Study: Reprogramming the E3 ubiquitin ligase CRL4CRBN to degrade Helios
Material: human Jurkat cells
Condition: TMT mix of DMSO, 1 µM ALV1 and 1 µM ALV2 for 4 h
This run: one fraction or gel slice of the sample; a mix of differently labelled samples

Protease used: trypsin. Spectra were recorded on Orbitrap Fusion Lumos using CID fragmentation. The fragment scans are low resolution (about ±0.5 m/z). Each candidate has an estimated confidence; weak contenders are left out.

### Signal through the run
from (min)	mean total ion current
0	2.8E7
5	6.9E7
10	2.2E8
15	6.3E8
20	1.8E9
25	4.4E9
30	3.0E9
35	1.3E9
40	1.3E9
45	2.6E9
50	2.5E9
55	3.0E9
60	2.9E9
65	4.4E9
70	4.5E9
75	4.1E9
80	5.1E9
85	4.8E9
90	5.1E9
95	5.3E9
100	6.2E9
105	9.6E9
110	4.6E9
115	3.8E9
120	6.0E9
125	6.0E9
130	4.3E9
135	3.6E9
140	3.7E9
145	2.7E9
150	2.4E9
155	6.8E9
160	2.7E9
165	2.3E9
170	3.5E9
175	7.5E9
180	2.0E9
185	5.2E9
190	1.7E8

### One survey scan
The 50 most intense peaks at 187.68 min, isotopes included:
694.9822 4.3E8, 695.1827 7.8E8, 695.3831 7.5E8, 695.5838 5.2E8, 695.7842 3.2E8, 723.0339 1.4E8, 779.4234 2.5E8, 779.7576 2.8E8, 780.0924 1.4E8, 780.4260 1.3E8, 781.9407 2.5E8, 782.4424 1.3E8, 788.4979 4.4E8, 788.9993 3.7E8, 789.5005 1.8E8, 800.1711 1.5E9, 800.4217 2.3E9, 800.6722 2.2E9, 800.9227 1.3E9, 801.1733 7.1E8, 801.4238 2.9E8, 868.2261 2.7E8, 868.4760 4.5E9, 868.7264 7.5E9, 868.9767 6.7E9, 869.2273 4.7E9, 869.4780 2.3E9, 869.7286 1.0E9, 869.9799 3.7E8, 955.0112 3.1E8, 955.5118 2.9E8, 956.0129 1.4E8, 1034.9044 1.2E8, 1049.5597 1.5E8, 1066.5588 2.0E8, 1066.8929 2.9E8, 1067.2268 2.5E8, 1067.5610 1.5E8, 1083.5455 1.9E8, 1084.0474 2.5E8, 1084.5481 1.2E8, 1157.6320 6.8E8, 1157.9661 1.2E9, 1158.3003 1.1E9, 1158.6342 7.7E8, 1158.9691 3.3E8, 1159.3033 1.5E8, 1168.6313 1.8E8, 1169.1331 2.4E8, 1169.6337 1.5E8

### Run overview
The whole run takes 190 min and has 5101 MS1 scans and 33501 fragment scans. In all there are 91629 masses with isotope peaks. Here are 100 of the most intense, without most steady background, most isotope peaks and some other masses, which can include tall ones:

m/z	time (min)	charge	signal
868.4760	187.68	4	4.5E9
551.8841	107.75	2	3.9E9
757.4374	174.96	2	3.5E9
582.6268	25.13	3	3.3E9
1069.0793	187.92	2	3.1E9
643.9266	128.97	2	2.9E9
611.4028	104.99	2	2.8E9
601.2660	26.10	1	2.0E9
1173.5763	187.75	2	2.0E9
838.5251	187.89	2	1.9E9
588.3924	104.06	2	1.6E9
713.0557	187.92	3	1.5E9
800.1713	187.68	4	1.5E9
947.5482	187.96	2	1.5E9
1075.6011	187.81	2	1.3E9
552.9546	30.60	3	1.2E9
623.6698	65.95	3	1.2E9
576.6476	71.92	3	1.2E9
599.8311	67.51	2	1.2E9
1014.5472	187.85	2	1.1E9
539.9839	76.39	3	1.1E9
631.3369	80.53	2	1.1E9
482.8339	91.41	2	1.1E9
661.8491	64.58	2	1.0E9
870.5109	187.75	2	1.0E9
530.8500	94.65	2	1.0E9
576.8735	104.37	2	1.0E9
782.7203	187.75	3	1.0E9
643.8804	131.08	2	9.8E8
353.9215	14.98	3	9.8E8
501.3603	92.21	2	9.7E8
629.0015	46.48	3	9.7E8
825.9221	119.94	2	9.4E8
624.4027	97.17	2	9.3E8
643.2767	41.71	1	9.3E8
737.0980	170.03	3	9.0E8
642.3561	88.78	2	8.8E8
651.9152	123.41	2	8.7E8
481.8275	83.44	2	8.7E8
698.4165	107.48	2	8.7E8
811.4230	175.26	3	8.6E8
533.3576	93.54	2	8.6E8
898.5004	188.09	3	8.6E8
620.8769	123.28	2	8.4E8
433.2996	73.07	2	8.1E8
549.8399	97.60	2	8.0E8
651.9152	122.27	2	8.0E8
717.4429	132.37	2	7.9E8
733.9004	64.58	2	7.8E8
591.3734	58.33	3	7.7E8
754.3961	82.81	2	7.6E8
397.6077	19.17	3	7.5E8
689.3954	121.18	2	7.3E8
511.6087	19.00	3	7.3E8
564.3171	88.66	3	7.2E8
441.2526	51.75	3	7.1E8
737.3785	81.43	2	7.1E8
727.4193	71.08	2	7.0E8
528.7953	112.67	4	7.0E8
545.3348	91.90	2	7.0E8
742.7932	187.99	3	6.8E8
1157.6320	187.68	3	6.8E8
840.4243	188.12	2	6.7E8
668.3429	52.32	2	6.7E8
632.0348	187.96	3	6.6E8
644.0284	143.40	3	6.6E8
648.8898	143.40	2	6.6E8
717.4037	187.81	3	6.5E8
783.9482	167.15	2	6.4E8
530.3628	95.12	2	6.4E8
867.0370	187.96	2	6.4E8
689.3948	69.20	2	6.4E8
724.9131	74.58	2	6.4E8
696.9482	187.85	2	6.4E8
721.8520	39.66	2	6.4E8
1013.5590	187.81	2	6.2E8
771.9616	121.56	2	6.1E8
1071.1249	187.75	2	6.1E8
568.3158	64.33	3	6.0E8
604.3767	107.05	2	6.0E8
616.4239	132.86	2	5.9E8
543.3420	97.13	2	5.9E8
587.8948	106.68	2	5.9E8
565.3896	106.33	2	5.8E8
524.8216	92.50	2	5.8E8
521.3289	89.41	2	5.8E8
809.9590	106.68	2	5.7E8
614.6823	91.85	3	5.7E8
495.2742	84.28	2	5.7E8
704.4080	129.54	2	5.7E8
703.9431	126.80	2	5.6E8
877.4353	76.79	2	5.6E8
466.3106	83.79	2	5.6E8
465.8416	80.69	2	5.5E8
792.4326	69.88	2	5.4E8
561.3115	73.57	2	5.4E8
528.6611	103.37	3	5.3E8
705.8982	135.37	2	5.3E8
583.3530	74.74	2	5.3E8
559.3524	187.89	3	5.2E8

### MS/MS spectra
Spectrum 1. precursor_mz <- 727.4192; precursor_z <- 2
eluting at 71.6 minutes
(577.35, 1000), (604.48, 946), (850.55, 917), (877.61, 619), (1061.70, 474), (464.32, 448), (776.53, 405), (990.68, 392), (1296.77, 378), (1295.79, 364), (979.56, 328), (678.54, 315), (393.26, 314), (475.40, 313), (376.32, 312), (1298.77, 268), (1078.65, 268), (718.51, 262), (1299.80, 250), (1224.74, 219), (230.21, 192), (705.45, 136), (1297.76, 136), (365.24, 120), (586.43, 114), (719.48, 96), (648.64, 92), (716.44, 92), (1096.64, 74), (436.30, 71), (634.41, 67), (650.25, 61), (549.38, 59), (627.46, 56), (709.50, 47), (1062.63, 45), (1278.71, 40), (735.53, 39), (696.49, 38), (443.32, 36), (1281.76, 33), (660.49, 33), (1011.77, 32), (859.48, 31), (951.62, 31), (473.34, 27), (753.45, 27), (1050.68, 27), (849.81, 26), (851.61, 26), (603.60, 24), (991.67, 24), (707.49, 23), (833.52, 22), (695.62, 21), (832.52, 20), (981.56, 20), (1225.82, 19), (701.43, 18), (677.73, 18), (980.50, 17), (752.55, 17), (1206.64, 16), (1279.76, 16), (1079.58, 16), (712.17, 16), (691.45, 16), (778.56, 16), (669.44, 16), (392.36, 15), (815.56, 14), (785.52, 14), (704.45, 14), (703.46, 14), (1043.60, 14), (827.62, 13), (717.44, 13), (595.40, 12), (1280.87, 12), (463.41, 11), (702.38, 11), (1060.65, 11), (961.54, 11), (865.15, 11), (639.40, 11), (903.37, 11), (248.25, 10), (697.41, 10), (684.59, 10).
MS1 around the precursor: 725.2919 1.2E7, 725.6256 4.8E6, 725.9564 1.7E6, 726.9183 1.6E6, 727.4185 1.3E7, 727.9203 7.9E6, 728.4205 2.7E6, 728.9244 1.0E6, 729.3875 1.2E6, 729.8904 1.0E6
Putative IDs:
1. (tmt)-YALTGDEVK(tmt) (0.99)
Identified fragments:
365.24,a1
376.32,y1
393.26,b1
436.30,a2
464.32,b2
475.40,y2
549.38,a3
577.35,b3
586.43,y3-H2O
604.48,y3
660.49,b4-H2O
678.54,b4
707.49,a5
718.51,precursor-H2O++
719.48,y4
735.53,b5
776.53,y5
833.52,b6-NH3
850.55,b6
851.61,b6 13C
859.48,y6-H2O
877.61,y6
951.62,a7
979.56,b7
980.50,b7 13C
990.68,y7
991.67,y7 13C
1050.68,a8
1061.70,y8
1062.63,y8 13C
1078.65,b8
1079.58,b8 13C

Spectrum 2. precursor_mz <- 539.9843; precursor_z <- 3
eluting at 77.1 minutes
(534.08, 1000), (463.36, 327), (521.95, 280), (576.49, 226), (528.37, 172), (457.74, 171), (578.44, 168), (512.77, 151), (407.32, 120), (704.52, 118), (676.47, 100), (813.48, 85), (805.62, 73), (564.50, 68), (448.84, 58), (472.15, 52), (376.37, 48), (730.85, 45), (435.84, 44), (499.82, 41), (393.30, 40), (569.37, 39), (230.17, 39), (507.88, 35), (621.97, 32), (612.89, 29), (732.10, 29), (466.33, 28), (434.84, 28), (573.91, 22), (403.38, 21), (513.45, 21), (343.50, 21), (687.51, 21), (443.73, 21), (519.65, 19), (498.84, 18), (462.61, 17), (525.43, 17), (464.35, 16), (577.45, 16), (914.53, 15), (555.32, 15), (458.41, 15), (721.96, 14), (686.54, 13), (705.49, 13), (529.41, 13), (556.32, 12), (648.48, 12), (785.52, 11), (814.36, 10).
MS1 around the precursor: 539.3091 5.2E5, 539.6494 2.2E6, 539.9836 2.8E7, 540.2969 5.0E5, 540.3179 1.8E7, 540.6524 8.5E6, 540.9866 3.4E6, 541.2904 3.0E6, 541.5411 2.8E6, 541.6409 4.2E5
Putative IDs:
1. (tmt)-LEGFHTQISK(tmt) (0.99)
Identified fragments:
376.37,y1
403.38,y5++
407.32,b5++
448.84,b6-H2O++
457.74,b6++
463.36,y2
464.35,y2 13C
512.77,b7-H2O++
521.95,b7++
534.08,precursor-H2O+++
569.37,b8-H2O++
573.91,y8++
576.49,y3
577.45,y3 13C
578.44,b8++
612.89,b9-H2O++
621.97,b9++
676.47,b4
687.51,y4-NH3
704.52,y4
705.49,y4 13C
805.62,y5
813.48,b5
814.36,b5 13C
914.53,b6

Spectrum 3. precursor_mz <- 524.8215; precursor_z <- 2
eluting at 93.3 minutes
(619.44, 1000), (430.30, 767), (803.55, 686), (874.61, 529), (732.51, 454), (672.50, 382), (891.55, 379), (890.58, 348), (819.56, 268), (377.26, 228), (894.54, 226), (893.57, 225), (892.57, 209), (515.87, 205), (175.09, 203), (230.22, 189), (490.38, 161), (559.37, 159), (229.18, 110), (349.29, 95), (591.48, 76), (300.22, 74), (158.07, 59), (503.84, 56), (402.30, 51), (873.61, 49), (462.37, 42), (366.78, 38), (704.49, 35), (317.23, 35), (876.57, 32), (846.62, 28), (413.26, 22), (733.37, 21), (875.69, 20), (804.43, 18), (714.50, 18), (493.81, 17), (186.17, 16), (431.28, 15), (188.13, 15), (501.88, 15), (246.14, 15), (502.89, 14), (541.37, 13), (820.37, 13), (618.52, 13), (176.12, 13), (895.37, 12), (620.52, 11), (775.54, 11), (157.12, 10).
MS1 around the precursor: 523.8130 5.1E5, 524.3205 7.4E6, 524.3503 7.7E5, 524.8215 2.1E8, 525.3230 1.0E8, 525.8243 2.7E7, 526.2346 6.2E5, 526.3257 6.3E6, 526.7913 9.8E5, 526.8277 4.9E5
Putative IDs:
1. (tmt)-FIEIAAR (0.99)
Identified fragments:
158.07,y1-NH3
175.09,y1
229.18,y2-NH3
300.22,y3-NH3
317.23,y3
349.29,a1
377.26,b1
413.26,y4-NH3
430.30,y4
431.28,y4 13C
462.37,a2
490.38,b2
515.87,precursor-H2O++
559.37,y5
591.48,a3
619.44,b3
620.52,b3 13C
672.50,y6
704.49,a4
714.50,b4-H2O
732.51,b4
733.37,b4 13C
803.55,b5
804.43,b5 13C
846.62,a6
874.61,b6
875.69,b6 13C

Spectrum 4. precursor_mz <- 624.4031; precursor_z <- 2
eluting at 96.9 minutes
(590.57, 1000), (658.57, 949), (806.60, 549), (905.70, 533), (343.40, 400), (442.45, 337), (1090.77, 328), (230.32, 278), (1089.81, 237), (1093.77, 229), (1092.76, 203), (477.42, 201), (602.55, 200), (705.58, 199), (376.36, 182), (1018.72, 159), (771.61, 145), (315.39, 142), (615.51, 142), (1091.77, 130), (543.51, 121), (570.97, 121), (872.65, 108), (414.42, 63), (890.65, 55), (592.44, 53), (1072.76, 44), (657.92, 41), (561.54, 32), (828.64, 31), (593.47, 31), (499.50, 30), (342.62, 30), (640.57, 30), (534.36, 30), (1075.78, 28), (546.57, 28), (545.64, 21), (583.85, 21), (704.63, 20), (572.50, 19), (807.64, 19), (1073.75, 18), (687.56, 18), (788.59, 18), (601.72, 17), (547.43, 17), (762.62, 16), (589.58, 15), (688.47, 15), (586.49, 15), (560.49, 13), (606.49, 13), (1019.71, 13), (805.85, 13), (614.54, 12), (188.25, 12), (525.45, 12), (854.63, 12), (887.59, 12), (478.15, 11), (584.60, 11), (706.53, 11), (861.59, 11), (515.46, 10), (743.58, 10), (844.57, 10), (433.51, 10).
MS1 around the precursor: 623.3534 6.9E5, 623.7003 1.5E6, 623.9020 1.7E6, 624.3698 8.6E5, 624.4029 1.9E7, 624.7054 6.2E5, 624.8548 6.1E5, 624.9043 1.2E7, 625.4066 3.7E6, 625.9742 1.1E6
Putative IDs:
1. (tmt)-LVTDLTK(tmt) (0.99)
Identified fragments:
315.39,a1
343.40,b1
376.36,y1
414.42,a2
442.45,b2
477.42,y2
543.51,b3
590.57,y3
615.51,precursor-H2O++
640.57,b4-H2O
658.57,b4
705.58,y4
706.53,y4 13C
771.61,b5
806.60,y5
807.64,y5 13C
872.65,b6
905.70,y6

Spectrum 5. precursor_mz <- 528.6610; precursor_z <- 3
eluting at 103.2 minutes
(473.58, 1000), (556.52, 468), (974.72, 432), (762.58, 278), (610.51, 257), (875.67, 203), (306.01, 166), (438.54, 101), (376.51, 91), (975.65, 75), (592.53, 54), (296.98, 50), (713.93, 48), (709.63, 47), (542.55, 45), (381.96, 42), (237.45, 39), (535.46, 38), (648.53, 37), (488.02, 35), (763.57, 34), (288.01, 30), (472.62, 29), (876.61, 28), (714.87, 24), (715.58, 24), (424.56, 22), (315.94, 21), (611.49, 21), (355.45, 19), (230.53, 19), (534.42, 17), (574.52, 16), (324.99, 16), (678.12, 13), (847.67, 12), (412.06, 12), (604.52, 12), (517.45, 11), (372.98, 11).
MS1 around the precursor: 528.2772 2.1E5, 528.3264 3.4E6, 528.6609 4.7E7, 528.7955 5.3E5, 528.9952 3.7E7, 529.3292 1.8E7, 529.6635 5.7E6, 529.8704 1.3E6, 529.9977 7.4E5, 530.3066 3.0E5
Putative IDs:
1. (tmt)-FGTINIVHPK(tmt) (0.99)
Identified fragments:
237.45,y2++
306.01,y3++
376.51,y1
381.96,b5++
438.54,b6++
473.58,y2
488.02,b7++
535.46,b3
556.52,b8++
592.53,y3-H2O
610.51,y3
611.49,y3 13C
648.53,b4
709.63,y4
762.58,b5
763.57,b5 13C
875.67,b6
876.61,b6 13C
974.72,b7
975.65,b7 13C

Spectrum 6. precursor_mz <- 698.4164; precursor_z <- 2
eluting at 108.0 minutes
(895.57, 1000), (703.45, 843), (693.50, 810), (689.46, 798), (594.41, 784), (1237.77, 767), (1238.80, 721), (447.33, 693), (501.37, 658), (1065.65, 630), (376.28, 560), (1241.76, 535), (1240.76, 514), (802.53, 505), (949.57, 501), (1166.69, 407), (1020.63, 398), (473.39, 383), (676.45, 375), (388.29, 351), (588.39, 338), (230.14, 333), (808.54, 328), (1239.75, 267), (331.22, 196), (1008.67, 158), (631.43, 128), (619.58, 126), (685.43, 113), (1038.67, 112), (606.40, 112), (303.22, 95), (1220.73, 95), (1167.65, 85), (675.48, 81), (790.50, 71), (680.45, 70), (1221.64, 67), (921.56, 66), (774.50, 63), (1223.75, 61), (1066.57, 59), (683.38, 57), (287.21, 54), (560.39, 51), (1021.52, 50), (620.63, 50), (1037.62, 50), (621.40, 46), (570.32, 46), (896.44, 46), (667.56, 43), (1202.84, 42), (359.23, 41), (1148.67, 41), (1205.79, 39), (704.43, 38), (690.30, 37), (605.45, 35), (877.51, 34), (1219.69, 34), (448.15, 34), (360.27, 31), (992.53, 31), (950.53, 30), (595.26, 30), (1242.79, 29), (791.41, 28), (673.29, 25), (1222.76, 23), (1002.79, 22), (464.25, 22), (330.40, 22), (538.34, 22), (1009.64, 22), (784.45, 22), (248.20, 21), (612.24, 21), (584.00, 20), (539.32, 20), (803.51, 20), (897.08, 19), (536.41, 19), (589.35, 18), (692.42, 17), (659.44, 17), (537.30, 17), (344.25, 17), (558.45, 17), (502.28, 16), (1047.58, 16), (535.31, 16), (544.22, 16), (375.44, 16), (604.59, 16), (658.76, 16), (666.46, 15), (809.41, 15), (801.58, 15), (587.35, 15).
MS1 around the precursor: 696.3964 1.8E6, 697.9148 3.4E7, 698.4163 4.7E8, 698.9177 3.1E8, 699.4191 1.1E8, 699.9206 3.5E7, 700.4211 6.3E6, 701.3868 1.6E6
Putative IDs:
1. (tmt)-TGISDVFAK(tmt) (0.99)
Identified fragments:
303.22,a1
331.22,b1
359.23,y1-NH3
376.28,y1
388.29,b2
447.33,y2
448.15,y2 13C
473.39,a3
501.37,b3
502.28,b3 13C
560.39,a4
570.32,b4-H2O
588.39,b4
589.35,b4 13C
594.41,y3
595.26,y3 13C
675.48,y4-H2O or a5
685.43,b5-H2O
689.46,precursor-H2O++
693.50,y4
703.45,b5
704.43,b5 13C
774.50,a6
784.45,b6-H2O
790.50,y5-H2O
802.53,b6
803.51,b6 13C
808.54,y5
809.41,y5 13C
877.51,y6-H2O
895.57,y6
896.44,y6 13C
921.56,a7
949.57,b7
950.53,b7 13C
1008.67,y7
1009.64,y7 13C
1020.63,b8
1021.52,b8 13C
1065.65,y8
1066.57,y8 13C

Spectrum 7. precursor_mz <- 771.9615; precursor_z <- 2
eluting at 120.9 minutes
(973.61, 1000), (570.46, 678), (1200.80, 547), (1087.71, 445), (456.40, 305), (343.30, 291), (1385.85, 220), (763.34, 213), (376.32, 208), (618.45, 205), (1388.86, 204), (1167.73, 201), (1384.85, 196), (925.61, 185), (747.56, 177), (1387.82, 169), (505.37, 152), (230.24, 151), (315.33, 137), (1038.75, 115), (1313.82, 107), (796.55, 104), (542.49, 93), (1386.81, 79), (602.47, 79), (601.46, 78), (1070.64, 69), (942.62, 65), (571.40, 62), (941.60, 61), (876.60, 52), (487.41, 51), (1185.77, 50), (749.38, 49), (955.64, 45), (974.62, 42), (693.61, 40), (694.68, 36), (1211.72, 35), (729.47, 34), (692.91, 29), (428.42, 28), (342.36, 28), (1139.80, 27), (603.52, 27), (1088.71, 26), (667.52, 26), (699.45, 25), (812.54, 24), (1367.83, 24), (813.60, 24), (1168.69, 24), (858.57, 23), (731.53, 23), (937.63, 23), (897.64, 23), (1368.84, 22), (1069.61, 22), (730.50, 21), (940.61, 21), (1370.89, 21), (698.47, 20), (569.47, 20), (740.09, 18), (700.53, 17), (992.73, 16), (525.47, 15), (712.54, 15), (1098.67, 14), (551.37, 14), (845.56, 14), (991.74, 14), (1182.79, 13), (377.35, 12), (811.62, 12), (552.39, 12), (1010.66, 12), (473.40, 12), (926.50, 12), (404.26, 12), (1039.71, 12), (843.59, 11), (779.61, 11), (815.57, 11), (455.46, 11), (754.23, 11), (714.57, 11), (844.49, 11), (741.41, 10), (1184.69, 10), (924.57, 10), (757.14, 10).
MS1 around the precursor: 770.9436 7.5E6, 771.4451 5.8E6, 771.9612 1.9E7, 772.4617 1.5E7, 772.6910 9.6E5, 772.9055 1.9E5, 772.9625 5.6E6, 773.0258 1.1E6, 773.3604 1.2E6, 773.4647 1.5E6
Putative IDs:
1. (tmt)-ILNPEEIEK(tmt) (0.99)
Identified fragments:
315.33,a1
343.30,b1
376.32,y1
377.35,y1 13C
428.42,a2
456.40,b2
505.37,y2
542.49,a3
570.46,b3
571.40,b3 13C
601.46,y3-NH3
618.45,y3
667.52,b4
729.47,y4-H2O
747.56,y4
763.34,precursor-H2O++
796.55,b5
858.57,y5-H2O
876.60,y5
897.64,a6
925.61,b6
926.50,b6 13C
955.64,y6-H2O
973.61,y6
974.62,y6 13C
1038.75,b7
1039.71,b7 13C
1069.61,y7-H2O
1070.64,y7-NH3
1087.71,y7
1088.71,y7 13C
1139.80,a8
1167.73,b8
1168.69,b8 13C
1200.80,y8

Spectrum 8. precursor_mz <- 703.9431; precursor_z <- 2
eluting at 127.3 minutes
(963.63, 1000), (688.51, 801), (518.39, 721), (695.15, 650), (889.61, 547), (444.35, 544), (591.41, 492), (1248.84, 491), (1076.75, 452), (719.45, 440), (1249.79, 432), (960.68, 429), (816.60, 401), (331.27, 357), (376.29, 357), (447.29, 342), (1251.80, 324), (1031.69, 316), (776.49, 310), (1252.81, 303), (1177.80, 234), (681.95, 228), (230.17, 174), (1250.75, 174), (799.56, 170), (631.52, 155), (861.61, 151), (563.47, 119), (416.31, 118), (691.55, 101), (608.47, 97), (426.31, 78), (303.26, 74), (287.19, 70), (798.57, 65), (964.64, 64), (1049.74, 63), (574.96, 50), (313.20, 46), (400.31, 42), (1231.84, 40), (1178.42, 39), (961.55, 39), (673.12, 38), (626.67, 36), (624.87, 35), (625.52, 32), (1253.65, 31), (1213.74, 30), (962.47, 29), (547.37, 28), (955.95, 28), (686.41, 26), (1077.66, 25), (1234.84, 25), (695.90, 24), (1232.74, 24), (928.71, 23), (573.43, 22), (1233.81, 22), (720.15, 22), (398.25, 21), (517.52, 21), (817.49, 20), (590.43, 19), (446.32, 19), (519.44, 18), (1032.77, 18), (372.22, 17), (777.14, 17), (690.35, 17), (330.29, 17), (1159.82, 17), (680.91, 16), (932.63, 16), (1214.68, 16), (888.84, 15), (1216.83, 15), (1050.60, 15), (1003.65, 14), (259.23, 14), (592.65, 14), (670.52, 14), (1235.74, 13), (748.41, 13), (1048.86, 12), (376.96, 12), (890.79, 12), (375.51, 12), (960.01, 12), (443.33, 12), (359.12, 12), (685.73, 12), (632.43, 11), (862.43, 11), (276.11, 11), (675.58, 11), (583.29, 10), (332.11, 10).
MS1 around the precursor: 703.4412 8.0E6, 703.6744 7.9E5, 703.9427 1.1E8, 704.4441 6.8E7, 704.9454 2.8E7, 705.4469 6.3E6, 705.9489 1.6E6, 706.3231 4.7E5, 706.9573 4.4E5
Putative IDs:
1. (tmt)-TIFQGIAAK(tmt) (0.99)
Identified fragments:
303.26,a1
331.27,b1
376.29,y1
416.31,a2
426.31,b2-H2O
444.35,b2
447.29,y2
518.39,y3
519.44,y3 13C
563.47,a3
573.43,b3-H2O
591.41,b3
631.52,y4
632.43,y4 13C
688.51,y5
691.55,a4
695.15,precursor-H2O++
719.45,b4
776.49,b5
798.57,y6-H2O
799.56,y6-NH3
816.60,y6
817.49,y6 13C
861.61,a6
889.61,b6
890.79,b6 13C
960.68,b7
961.55,b7 13C
963.63,y7
964.64,y7 13C
1031.69,b8
1032.77,b8 13C
1076.75,y8
1077.66,y8 13C

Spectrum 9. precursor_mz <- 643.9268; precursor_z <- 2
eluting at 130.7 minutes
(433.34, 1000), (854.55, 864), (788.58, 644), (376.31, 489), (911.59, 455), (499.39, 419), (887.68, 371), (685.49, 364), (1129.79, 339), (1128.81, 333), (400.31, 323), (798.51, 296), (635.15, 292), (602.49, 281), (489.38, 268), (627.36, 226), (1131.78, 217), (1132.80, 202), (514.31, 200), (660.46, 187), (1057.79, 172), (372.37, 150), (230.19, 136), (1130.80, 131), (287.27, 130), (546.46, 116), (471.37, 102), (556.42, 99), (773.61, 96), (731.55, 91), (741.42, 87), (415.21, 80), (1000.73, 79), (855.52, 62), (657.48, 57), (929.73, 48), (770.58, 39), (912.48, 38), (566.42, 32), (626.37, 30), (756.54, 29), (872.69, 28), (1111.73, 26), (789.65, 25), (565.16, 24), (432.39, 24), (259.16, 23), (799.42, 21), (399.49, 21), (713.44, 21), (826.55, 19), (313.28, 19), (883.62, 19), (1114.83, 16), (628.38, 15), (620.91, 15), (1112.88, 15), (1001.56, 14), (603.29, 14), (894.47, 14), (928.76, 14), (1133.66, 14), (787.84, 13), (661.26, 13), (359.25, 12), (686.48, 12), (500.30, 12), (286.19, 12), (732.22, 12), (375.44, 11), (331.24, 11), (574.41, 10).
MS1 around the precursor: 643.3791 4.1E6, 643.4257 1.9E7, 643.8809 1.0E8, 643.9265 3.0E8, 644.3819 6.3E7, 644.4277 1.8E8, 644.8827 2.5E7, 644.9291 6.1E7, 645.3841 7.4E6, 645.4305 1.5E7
Putative IDs:
1. (tmt)-GLVGEIIK(tmt) (0.99)
Identified fragments:
259.16,a1
287.27,b1
372.37,a2
376.31,y1
400.31,b2
471.37,a3 or y2-H2O
489.38,y2
499.39,b3
500.30,b3 13C
556.42,b4
602.49,y3
603.29,y3 13C
635.15,precursor-H2O++
657.48,a5
685.49,b5
686.48,b5 13C
713.44,y4-H2O
731.55,y4
788.58,y5
789.65,y5 13C
798.51,b6
799.42,b6 13C
887.68,y6
911.59,b7
912.48,b7 13C
1000.73,y7
1001.56,y7 13C

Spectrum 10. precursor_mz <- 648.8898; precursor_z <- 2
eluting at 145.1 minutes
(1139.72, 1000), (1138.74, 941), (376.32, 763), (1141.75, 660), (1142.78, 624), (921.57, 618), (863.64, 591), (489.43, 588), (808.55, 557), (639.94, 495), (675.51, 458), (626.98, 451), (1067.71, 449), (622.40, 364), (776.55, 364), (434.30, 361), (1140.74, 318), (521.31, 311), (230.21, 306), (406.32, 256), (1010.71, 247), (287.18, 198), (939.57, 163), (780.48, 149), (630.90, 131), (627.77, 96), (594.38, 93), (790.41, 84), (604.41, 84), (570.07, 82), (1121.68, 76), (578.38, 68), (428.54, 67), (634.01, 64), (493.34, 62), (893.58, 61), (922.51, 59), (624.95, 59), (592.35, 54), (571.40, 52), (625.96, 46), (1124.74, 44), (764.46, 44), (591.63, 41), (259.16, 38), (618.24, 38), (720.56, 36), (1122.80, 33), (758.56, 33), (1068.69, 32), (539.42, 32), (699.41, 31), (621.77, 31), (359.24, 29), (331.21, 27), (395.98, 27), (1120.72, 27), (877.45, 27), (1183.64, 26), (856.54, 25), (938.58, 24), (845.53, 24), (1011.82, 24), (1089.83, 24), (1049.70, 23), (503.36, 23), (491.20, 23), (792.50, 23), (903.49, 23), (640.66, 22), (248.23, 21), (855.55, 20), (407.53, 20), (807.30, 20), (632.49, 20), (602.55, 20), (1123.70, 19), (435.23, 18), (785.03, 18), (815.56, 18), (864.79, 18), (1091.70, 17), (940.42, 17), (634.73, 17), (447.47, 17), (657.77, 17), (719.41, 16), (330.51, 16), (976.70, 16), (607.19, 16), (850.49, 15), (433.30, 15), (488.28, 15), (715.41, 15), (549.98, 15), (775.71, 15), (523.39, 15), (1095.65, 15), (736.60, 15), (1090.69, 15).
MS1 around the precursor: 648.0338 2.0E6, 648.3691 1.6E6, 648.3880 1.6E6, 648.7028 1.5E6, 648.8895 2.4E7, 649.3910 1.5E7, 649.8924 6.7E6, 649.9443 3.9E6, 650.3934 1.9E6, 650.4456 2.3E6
Putative IDs:
1. (tmt)-GFSTWLK(tmt) (0.99)
Identified fragments:
259.16,a1
287.18,b1
359.24,y1-NH3
376.32,y1
406.32,a2
434.30,b2
435.23,b2 13C
489.43,y2
493.34,a3
503.36,b3-H2O
521.31,b3
594.38,a4
604.41,b4-H2O
622.40,b4
639.94,precursor-H2O++
675.51,y3
758.56,y4-H2O
776.55,y4
780.48,a5
790.41,b5-H2O
808.55,b5
845.53,y5-H2O
863.64,y5
864.79,y5 13C
893.58,a6
903.49,b6-H2O
921.57,b6
922.51,b6 13C
1010.71,y6
1011.82,y6 13C

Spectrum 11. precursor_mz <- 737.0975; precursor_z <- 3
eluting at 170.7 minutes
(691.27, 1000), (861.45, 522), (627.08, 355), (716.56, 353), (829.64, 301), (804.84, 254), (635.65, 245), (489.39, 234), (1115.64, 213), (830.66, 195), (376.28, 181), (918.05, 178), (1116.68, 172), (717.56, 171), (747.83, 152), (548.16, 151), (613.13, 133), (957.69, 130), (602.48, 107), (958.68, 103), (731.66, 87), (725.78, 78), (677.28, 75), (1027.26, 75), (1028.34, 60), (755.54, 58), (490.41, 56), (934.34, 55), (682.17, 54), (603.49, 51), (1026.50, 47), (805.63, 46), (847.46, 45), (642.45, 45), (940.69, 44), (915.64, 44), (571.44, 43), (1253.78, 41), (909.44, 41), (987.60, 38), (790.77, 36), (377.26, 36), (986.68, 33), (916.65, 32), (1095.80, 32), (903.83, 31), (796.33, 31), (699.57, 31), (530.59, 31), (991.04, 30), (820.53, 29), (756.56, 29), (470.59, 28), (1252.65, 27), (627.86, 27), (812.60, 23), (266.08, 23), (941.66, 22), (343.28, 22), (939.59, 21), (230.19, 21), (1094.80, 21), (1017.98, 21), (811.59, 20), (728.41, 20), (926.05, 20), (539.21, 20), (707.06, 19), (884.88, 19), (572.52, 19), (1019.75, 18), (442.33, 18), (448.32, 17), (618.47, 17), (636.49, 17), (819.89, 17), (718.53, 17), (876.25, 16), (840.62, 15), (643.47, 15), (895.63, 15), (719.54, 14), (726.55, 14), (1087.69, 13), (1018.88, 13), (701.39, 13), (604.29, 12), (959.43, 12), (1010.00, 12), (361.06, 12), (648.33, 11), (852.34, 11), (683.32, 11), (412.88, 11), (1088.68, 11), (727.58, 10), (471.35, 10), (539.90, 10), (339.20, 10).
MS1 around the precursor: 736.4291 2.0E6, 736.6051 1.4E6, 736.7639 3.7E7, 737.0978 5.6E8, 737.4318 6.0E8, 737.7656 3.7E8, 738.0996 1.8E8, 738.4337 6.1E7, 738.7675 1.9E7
Putative IDs:
1. (tmt)-LVEALC(cam)AEHQINLIK(tmt) (0.99)
Identified fragments:
343.28,b1
376.28,y1
377.26,y1 13C
489.39,y2
490.41,y2 13C
548.16,y7++
571.44,b3
572.52,b3 13C
602.48,y3
627.08,b9++
642.45,b4
643.47,b4 13C
691.27,b10++
699.57,y4-NH3
716.56,y4
717.56,y4 13C
747.83,b11++
755.54,b5
756.56,b5 13C
804.84,b12++
812.60,y5-NH3
829.64,y5
830.66,y5 13C
861.45,b13++
915.64,b6
916.65,b6 13C
940.69,y6-NH3
941.66,y6-NH3 13C
957.69,y6
986.68,b7
1094.80,y7
1115.64,b8
1116.68,b8 13C
1252.65,b9

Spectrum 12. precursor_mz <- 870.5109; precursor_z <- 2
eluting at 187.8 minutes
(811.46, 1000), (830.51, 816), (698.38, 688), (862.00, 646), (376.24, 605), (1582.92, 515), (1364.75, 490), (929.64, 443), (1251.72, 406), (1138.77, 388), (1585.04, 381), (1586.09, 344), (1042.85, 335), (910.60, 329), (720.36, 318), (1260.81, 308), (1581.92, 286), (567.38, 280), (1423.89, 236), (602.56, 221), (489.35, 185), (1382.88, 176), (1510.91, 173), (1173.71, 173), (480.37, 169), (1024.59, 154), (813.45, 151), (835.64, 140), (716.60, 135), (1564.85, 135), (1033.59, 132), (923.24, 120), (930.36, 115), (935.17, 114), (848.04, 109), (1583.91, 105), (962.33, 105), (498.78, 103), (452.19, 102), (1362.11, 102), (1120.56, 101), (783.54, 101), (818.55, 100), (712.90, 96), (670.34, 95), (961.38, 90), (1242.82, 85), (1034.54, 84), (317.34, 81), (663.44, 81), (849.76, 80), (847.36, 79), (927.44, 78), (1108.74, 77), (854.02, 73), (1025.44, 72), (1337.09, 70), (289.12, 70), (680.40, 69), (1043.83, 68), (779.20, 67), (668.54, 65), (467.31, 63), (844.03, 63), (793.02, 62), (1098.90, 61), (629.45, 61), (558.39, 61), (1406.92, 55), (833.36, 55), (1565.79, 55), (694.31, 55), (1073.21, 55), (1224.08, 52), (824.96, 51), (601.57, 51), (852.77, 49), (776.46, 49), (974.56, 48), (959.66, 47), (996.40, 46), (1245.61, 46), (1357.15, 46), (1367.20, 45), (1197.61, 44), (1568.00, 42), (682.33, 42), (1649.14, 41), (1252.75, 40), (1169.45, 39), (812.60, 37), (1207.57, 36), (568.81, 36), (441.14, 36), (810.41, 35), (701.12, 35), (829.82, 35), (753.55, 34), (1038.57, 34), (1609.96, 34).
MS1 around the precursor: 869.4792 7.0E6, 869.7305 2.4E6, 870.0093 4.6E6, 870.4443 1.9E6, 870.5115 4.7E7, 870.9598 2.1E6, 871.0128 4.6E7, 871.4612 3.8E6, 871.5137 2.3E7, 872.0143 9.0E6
Putative IDs:
1. (tmt)-SYSMIVNNLLK(tmt) (0.99)
Identified fragments:
289.12,a1
317.34,b1
376.24,y1
452.19,a2
480.37,b2
489.35,y2
567.38,b3
602.56,y3
670.34,a4
680.40,b4-H2O
698.38,b4
712.90,y10++
716.60,y4
783.54,a5
811.46,b5
830.51,y5
862.00,precursor-H2O++
910.60,b6
929.64,y6
1024.59,b7
1025.44,b7 13C
1042.85,y7
1043.83,y7 13C
1120.56,b8-H2O
1138.77,b8
1173.71,y8
1242.82,y9-H2O
1251.72,b9
1252.75,b9 13C
1260.81,y9
1364.75,b10
1406.92,y10-NH3
1423.89,y10

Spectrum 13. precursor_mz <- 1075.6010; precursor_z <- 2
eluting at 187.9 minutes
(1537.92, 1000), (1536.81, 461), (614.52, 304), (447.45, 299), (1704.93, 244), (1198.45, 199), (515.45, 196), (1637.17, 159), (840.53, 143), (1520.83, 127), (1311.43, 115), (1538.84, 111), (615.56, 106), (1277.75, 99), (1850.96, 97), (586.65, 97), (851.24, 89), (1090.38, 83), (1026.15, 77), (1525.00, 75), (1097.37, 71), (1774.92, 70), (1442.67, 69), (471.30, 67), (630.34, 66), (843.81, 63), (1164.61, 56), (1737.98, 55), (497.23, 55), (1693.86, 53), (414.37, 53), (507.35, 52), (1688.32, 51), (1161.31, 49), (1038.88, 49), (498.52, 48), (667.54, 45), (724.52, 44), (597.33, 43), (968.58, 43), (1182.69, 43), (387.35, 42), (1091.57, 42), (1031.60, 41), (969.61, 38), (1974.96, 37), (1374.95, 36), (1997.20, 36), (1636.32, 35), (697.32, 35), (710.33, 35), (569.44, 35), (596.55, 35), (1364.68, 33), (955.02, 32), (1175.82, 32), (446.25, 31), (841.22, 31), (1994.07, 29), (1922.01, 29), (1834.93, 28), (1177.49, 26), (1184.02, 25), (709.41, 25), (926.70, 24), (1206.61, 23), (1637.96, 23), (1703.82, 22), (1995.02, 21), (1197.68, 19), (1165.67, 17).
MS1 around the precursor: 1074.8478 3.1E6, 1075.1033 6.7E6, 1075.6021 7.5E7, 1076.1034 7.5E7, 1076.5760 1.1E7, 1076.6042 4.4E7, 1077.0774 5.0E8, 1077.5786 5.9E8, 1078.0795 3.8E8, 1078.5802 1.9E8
Putative IDs:
1. (tmt)-ALTVPELTQQMFDAK(tmt) (0.99)
Identified fragments:
414.37,b2
447.45,y2
515.45,b3
596.55,b4-H2O
614.52,b4
615.56,b4 13C
709.41,y4
840.53,y5 or b6
968.58,y6
1182.69,b9
1197.68,y8
1536.81,y11
1703.82,b13
1774.92,b14

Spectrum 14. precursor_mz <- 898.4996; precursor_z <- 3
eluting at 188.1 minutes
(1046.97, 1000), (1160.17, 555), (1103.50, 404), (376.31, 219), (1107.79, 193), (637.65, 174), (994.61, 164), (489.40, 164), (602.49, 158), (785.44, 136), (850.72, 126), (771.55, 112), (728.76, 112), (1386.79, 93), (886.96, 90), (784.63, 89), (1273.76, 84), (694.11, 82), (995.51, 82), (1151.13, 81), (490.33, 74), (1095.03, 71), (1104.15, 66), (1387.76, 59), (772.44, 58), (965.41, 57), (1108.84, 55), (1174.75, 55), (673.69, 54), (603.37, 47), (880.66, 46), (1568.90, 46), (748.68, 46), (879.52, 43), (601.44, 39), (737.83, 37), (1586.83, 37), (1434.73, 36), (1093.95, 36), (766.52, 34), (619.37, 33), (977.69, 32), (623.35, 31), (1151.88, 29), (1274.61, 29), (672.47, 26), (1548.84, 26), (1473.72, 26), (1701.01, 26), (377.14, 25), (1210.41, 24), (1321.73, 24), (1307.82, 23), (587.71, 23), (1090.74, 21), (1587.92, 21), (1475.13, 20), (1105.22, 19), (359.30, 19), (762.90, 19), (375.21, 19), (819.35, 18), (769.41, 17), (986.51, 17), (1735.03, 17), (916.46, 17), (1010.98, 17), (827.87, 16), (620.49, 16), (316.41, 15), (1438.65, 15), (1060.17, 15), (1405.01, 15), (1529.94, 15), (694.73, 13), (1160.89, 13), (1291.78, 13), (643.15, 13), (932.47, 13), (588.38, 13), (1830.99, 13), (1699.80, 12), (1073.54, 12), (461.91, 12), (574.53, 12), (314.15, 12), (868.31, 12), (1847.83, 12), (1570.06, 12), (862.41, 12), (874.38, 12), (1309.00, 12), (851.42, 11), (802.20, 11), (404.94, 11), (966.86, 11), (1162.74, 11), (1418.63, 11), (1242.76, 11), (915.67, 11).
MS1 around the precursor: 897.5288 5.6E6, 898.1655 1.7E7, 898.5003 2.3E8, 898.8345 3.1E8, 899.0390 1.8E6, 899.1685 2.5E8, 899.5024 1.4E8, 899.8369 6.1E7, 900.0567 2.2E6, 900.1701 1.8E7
Putative IDs:
1. (tmt)-ELEAVC(cam)QDVLSLLDNYLIK(tmt) (0.99)
Identified fragments:
376.31,y1
377.14,y1 13C
489.40,y2
601.44,b3
602.49,y3
603.37,y3 13C
637.65,b9++
672.47,b4
694.11,b10++
728.76,b11-H2O++
771.55,b5
772.44,b5 13C
850.72,b13++
879.52,y5
977.69,y6-NH3
994.61,y6
995.51,y6 13C
1046.97,b16++ or y16++
1090.74,y7-NH3
1103.50,b17++
1107.79,y7
1108.84,y7 13C
1174.75,b8
1273.76,b9
1274.61,b9 13C
1307.82,y9
1309.00,y9 13C
1386.79,b10
1387.76,b10 13C
1473.72,b11
1568.90,b12-H2O
1570.06,b12-H2O 13C
1586.83,b12
1587.92,b12 13C

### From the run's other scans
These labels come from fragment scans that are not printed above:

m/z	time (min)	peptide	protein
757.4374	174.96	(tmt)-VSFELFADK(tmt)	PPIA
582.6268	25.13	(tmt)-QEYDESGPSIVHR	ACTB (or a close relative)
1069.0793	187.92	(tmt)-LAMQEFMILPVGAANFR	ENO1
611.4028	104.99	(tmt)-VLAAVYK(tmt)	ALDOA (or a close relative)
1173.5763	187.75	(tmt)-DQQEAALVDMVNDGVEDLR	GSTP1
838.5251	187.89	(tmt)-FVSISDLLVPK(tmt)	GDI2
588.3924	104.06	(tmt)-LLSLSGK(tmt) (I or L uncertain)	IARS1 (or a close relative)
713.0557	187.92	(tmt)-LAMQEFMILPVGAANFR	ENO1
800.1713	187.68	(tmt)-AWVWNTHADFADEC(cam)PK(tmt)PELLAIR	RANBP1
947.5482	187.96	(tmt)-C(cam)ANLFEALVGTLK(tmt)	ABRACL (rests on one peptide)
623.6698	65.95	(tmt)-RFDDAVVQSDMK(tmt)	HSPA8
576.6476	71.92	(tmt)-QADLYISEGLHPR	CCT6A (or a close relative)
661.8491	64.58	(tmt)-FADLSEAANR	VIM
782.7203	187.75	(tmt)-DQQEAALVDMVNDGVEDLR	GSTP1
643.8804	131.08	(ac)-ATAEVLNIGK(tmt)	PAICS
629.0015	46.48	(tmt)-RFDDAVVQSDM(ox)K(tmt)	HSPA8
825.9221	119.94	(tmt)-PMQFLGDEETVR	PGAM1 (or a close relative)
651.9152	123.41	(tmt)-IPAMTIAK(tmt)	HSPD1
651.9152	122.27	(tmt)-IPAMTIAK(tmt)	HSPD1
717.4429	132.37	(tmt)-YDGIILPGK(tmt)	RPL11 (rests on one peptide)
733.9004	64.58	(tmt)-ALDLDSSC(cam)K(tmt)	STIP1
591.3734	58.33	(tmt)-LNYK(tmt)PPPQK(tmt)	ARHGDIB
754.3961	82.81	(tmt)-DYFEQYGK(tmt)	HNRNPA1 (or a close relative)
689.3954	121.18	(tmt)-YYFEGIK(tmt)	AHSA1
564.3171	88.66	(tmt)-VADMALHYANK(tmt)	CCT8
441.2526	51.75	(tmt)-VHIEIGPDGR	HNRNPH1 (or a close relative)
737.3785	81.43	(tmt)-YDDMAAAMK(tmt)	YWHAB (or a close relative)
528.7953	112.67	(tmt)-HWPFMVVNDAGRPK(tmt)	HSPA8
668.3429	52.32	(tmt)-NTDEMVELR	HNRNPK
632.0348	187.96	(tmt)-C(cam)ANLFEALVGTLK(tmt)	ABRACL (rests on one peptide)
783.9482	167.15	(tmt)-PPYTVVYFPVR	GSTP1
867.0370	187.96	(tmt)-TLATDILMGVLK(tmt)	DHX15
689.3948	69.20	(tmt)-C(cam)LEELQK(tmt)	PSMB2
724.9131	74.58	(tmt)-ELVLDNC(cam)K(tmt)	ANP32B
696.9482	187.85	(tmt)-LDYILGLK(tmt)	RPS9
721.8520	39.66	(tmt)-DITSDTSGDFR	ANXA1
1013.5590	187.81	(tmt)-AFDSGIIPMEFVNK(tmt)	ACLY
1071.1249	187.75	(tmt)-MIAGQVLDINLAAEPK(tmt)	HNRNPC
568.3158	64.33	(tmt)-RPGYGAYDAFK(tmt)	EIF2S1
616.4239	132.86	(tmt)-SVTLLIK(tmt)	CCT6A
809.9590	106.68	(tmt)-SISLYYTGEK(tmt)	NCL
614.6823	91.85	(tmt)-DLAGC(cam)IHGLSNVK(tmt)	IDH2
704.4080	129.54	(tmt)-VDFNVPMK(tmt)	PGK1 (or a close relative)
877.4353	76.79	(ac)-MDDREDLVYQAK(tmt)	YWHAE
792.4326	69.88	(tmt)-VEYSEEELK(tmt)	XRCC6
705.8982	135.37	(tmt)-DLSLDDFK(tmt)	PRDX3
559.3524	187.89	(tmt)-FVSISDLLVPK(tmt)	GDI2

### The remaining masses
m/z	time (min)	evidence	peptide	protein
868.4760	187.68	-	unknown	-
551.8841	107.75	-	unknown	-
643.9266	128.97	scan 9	(tmt)-GLVGEIIK(tmt)	NME1 (or a close relative)
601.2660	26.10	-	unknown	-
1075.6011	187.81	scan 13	(tmt)-ALTVPELTQQMFDAK(tmt)	TUBB4B (or a close relative)
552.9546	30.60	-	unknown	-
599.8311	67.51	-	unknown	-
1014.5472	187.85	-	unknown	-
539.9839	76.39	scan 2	(tmt)-LEGFHTQISK(tmt)	PSME1
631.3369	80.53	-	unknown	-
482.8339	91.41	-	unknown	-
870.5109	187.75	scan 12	(tmt)-SYSMIVNNLLK(tmt)	CACYBP
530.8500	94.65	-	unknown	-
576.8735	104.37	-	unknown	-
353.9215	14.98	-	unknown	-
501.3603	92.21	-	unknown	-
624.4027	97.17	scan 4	(tmt)-LVTDLTK(tmt)	ALB of Bos taurus, a contaminant
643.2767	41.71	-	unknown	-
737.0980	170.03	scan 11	(tmt)-LVEALC(cam)AEHQINLIK(tmt)	RPS12
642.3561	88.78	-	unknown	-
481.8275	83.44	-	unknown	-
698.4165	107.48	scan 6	(tmt)-TGISDVFAK(tmt)	NCL
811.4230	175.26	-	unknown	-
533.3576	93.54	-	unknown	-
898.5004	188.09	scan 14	(tmt)-ELEAVC(cam)QDVLSLLDNYLIK(tmt)	YWHAG
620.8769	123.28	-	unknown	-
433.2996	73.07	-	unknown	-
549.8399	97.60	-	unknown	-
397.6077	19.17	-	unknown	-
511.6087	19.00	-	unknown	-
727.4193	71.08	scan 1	(tmt)-YALTGDEVK(tmt)	RPS4X (or a close relative)
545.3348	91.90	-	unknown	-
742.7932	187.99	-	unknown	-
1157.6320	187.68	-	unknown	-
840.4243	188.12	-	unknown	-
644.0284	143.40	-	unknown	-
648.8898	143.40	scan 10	(tmt)-GFSTWLK(tmt)	MSN
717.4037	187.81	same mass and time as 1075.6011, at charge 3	(tmt)-ALTVPELTQQMFDAK(tmt)	TUBB4B (or a close relative)
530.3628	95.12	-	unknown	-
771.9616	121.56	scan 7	(tmt)-ILNPEEIEK(tmt)	PSMA7
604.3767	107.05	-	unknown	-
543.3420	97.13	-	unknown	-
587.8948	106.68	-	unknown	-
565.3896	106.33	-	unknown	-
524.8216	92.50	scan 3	(tmt)-FIEIAAR	HNRNPU
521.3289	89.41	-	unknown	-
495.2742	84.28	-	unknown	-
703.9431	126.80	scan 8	(tmt)-TIFQGIAAK(tmt)	PGD
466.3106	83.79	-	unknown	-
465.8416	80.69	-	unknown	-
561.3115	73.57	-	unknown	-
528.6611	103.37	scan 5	(tmt)-FGTINIVHPK(tmt)	PSAT1
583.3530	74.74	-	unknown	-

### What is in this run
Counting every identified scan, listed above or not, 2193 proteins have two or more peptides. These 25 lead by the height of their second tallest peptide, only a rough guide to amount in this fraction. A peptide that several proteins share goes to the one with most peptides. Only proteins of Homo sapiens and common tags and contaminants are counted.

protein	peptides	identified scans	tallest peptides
Actin, cytoplasmic 1 (ACTB, P60709)	20	61	3.3E9 9.2E8 4.0E7
Heat shock cognate 71 kDa protein (HSPA8, P11142)	25	99	1.2E9 7.0E8 4.1E8
Heterogeneous nuclear ribonucleoprotein K (HNRNPK, P61978)	12	40	2.1E9 6.7E8 4.4E7
Glutathione S-transferase P (GSTP1, P09211)	10	55	2.0E9 6.4E8 1.5E8
Fructose-bisphosphate aldolase A (ALDOA, P04075)	11	21	2.8E9 6.0E8 1.8E7
T-complex protein 1 subunit zeta (CCT6A, P40227)	9	34	1.2E9 5.9E8 4.9E8
Nucleolin (NCL, P19338)	8	19	8.7E8 5.7E8 2.9E8
Moesin (MSN, P26038)	10	18	6.6E8 5.5E8 1.3E8
Acetyl-CoA acetyltransferase, cytosolic (ACAT2, Q9BWD1)	5	7	5.1E8 4.7E8 1.1E8
Heterogeneous nuclear ribonucleoprotein U (HNRNPU, Q00839)	15	19	5.8E8 4.1E8 5.5E7
Poly(rC)-binding protein 1 (PCBP1, Q15365)	4	37	4.3E8 4.0E8 4.3E6
Vimentin (VIM, P08670)	10	26	1.0E9 3.8E8 3.0E8
Heterogeneous nuclear ribonucleoproteins C1/C2 (HNRNPC, P07910)	8	25	6.1E8 3.5E8 1.4E7
T-complex protein 1 subunit beta (CCT2, P78371)	8	13	4.3E8 3.4E8 1.0E7
Proteasome subunit alpha type-7 (PSMA7, O14818)	6	11	6.1E8 3.4E8 1.6E8
Annexin A1 (ANXA1, P04083)	8	12	6.4E8 3.3E8 5.1E7
Alpha-enolase (ENO1, P06733)	12	32	3.1E9 3.2E8 1.6E8
26S proteasome regulatory subunit 7 (PSMC2, P35998)	5	8	3.5E8 3.0E8 2.3E6
14-3-3 protein beta/alpha (YWHAB, P31946)	11	62	7.1E8 2.9E8 2.8E8
Spectrin alpha chain, non-erythrocytic 1 (SPTAN1, Q13813)	14	33	3.4E8 2.9E8 1.8E8
Heterogeneous nuclear ribonucleoprotein A1 (HNRNPA1, P09651) (or a close relative)	9	13	7.6E8 2.8E8 8.2E7
Peptidyl-prolyl cis-trans isomerase A (PPIA, P62937)	6	26	3.5E9 2.7E8 1.7E7
Heterogeneous nuclear ribonucleoprotein R (HNRNPR, O43390)	7	13	4.0E8 2.7E8 9.3E7
Large ribosomal subunit protein uL14 (RPL23, P62829)	2	4	3.5E8 2.7E8
Albumin (ALB, P02769, Bos taurus), a common contaminant	8	12	9.3E8 2.6E8 2.1E8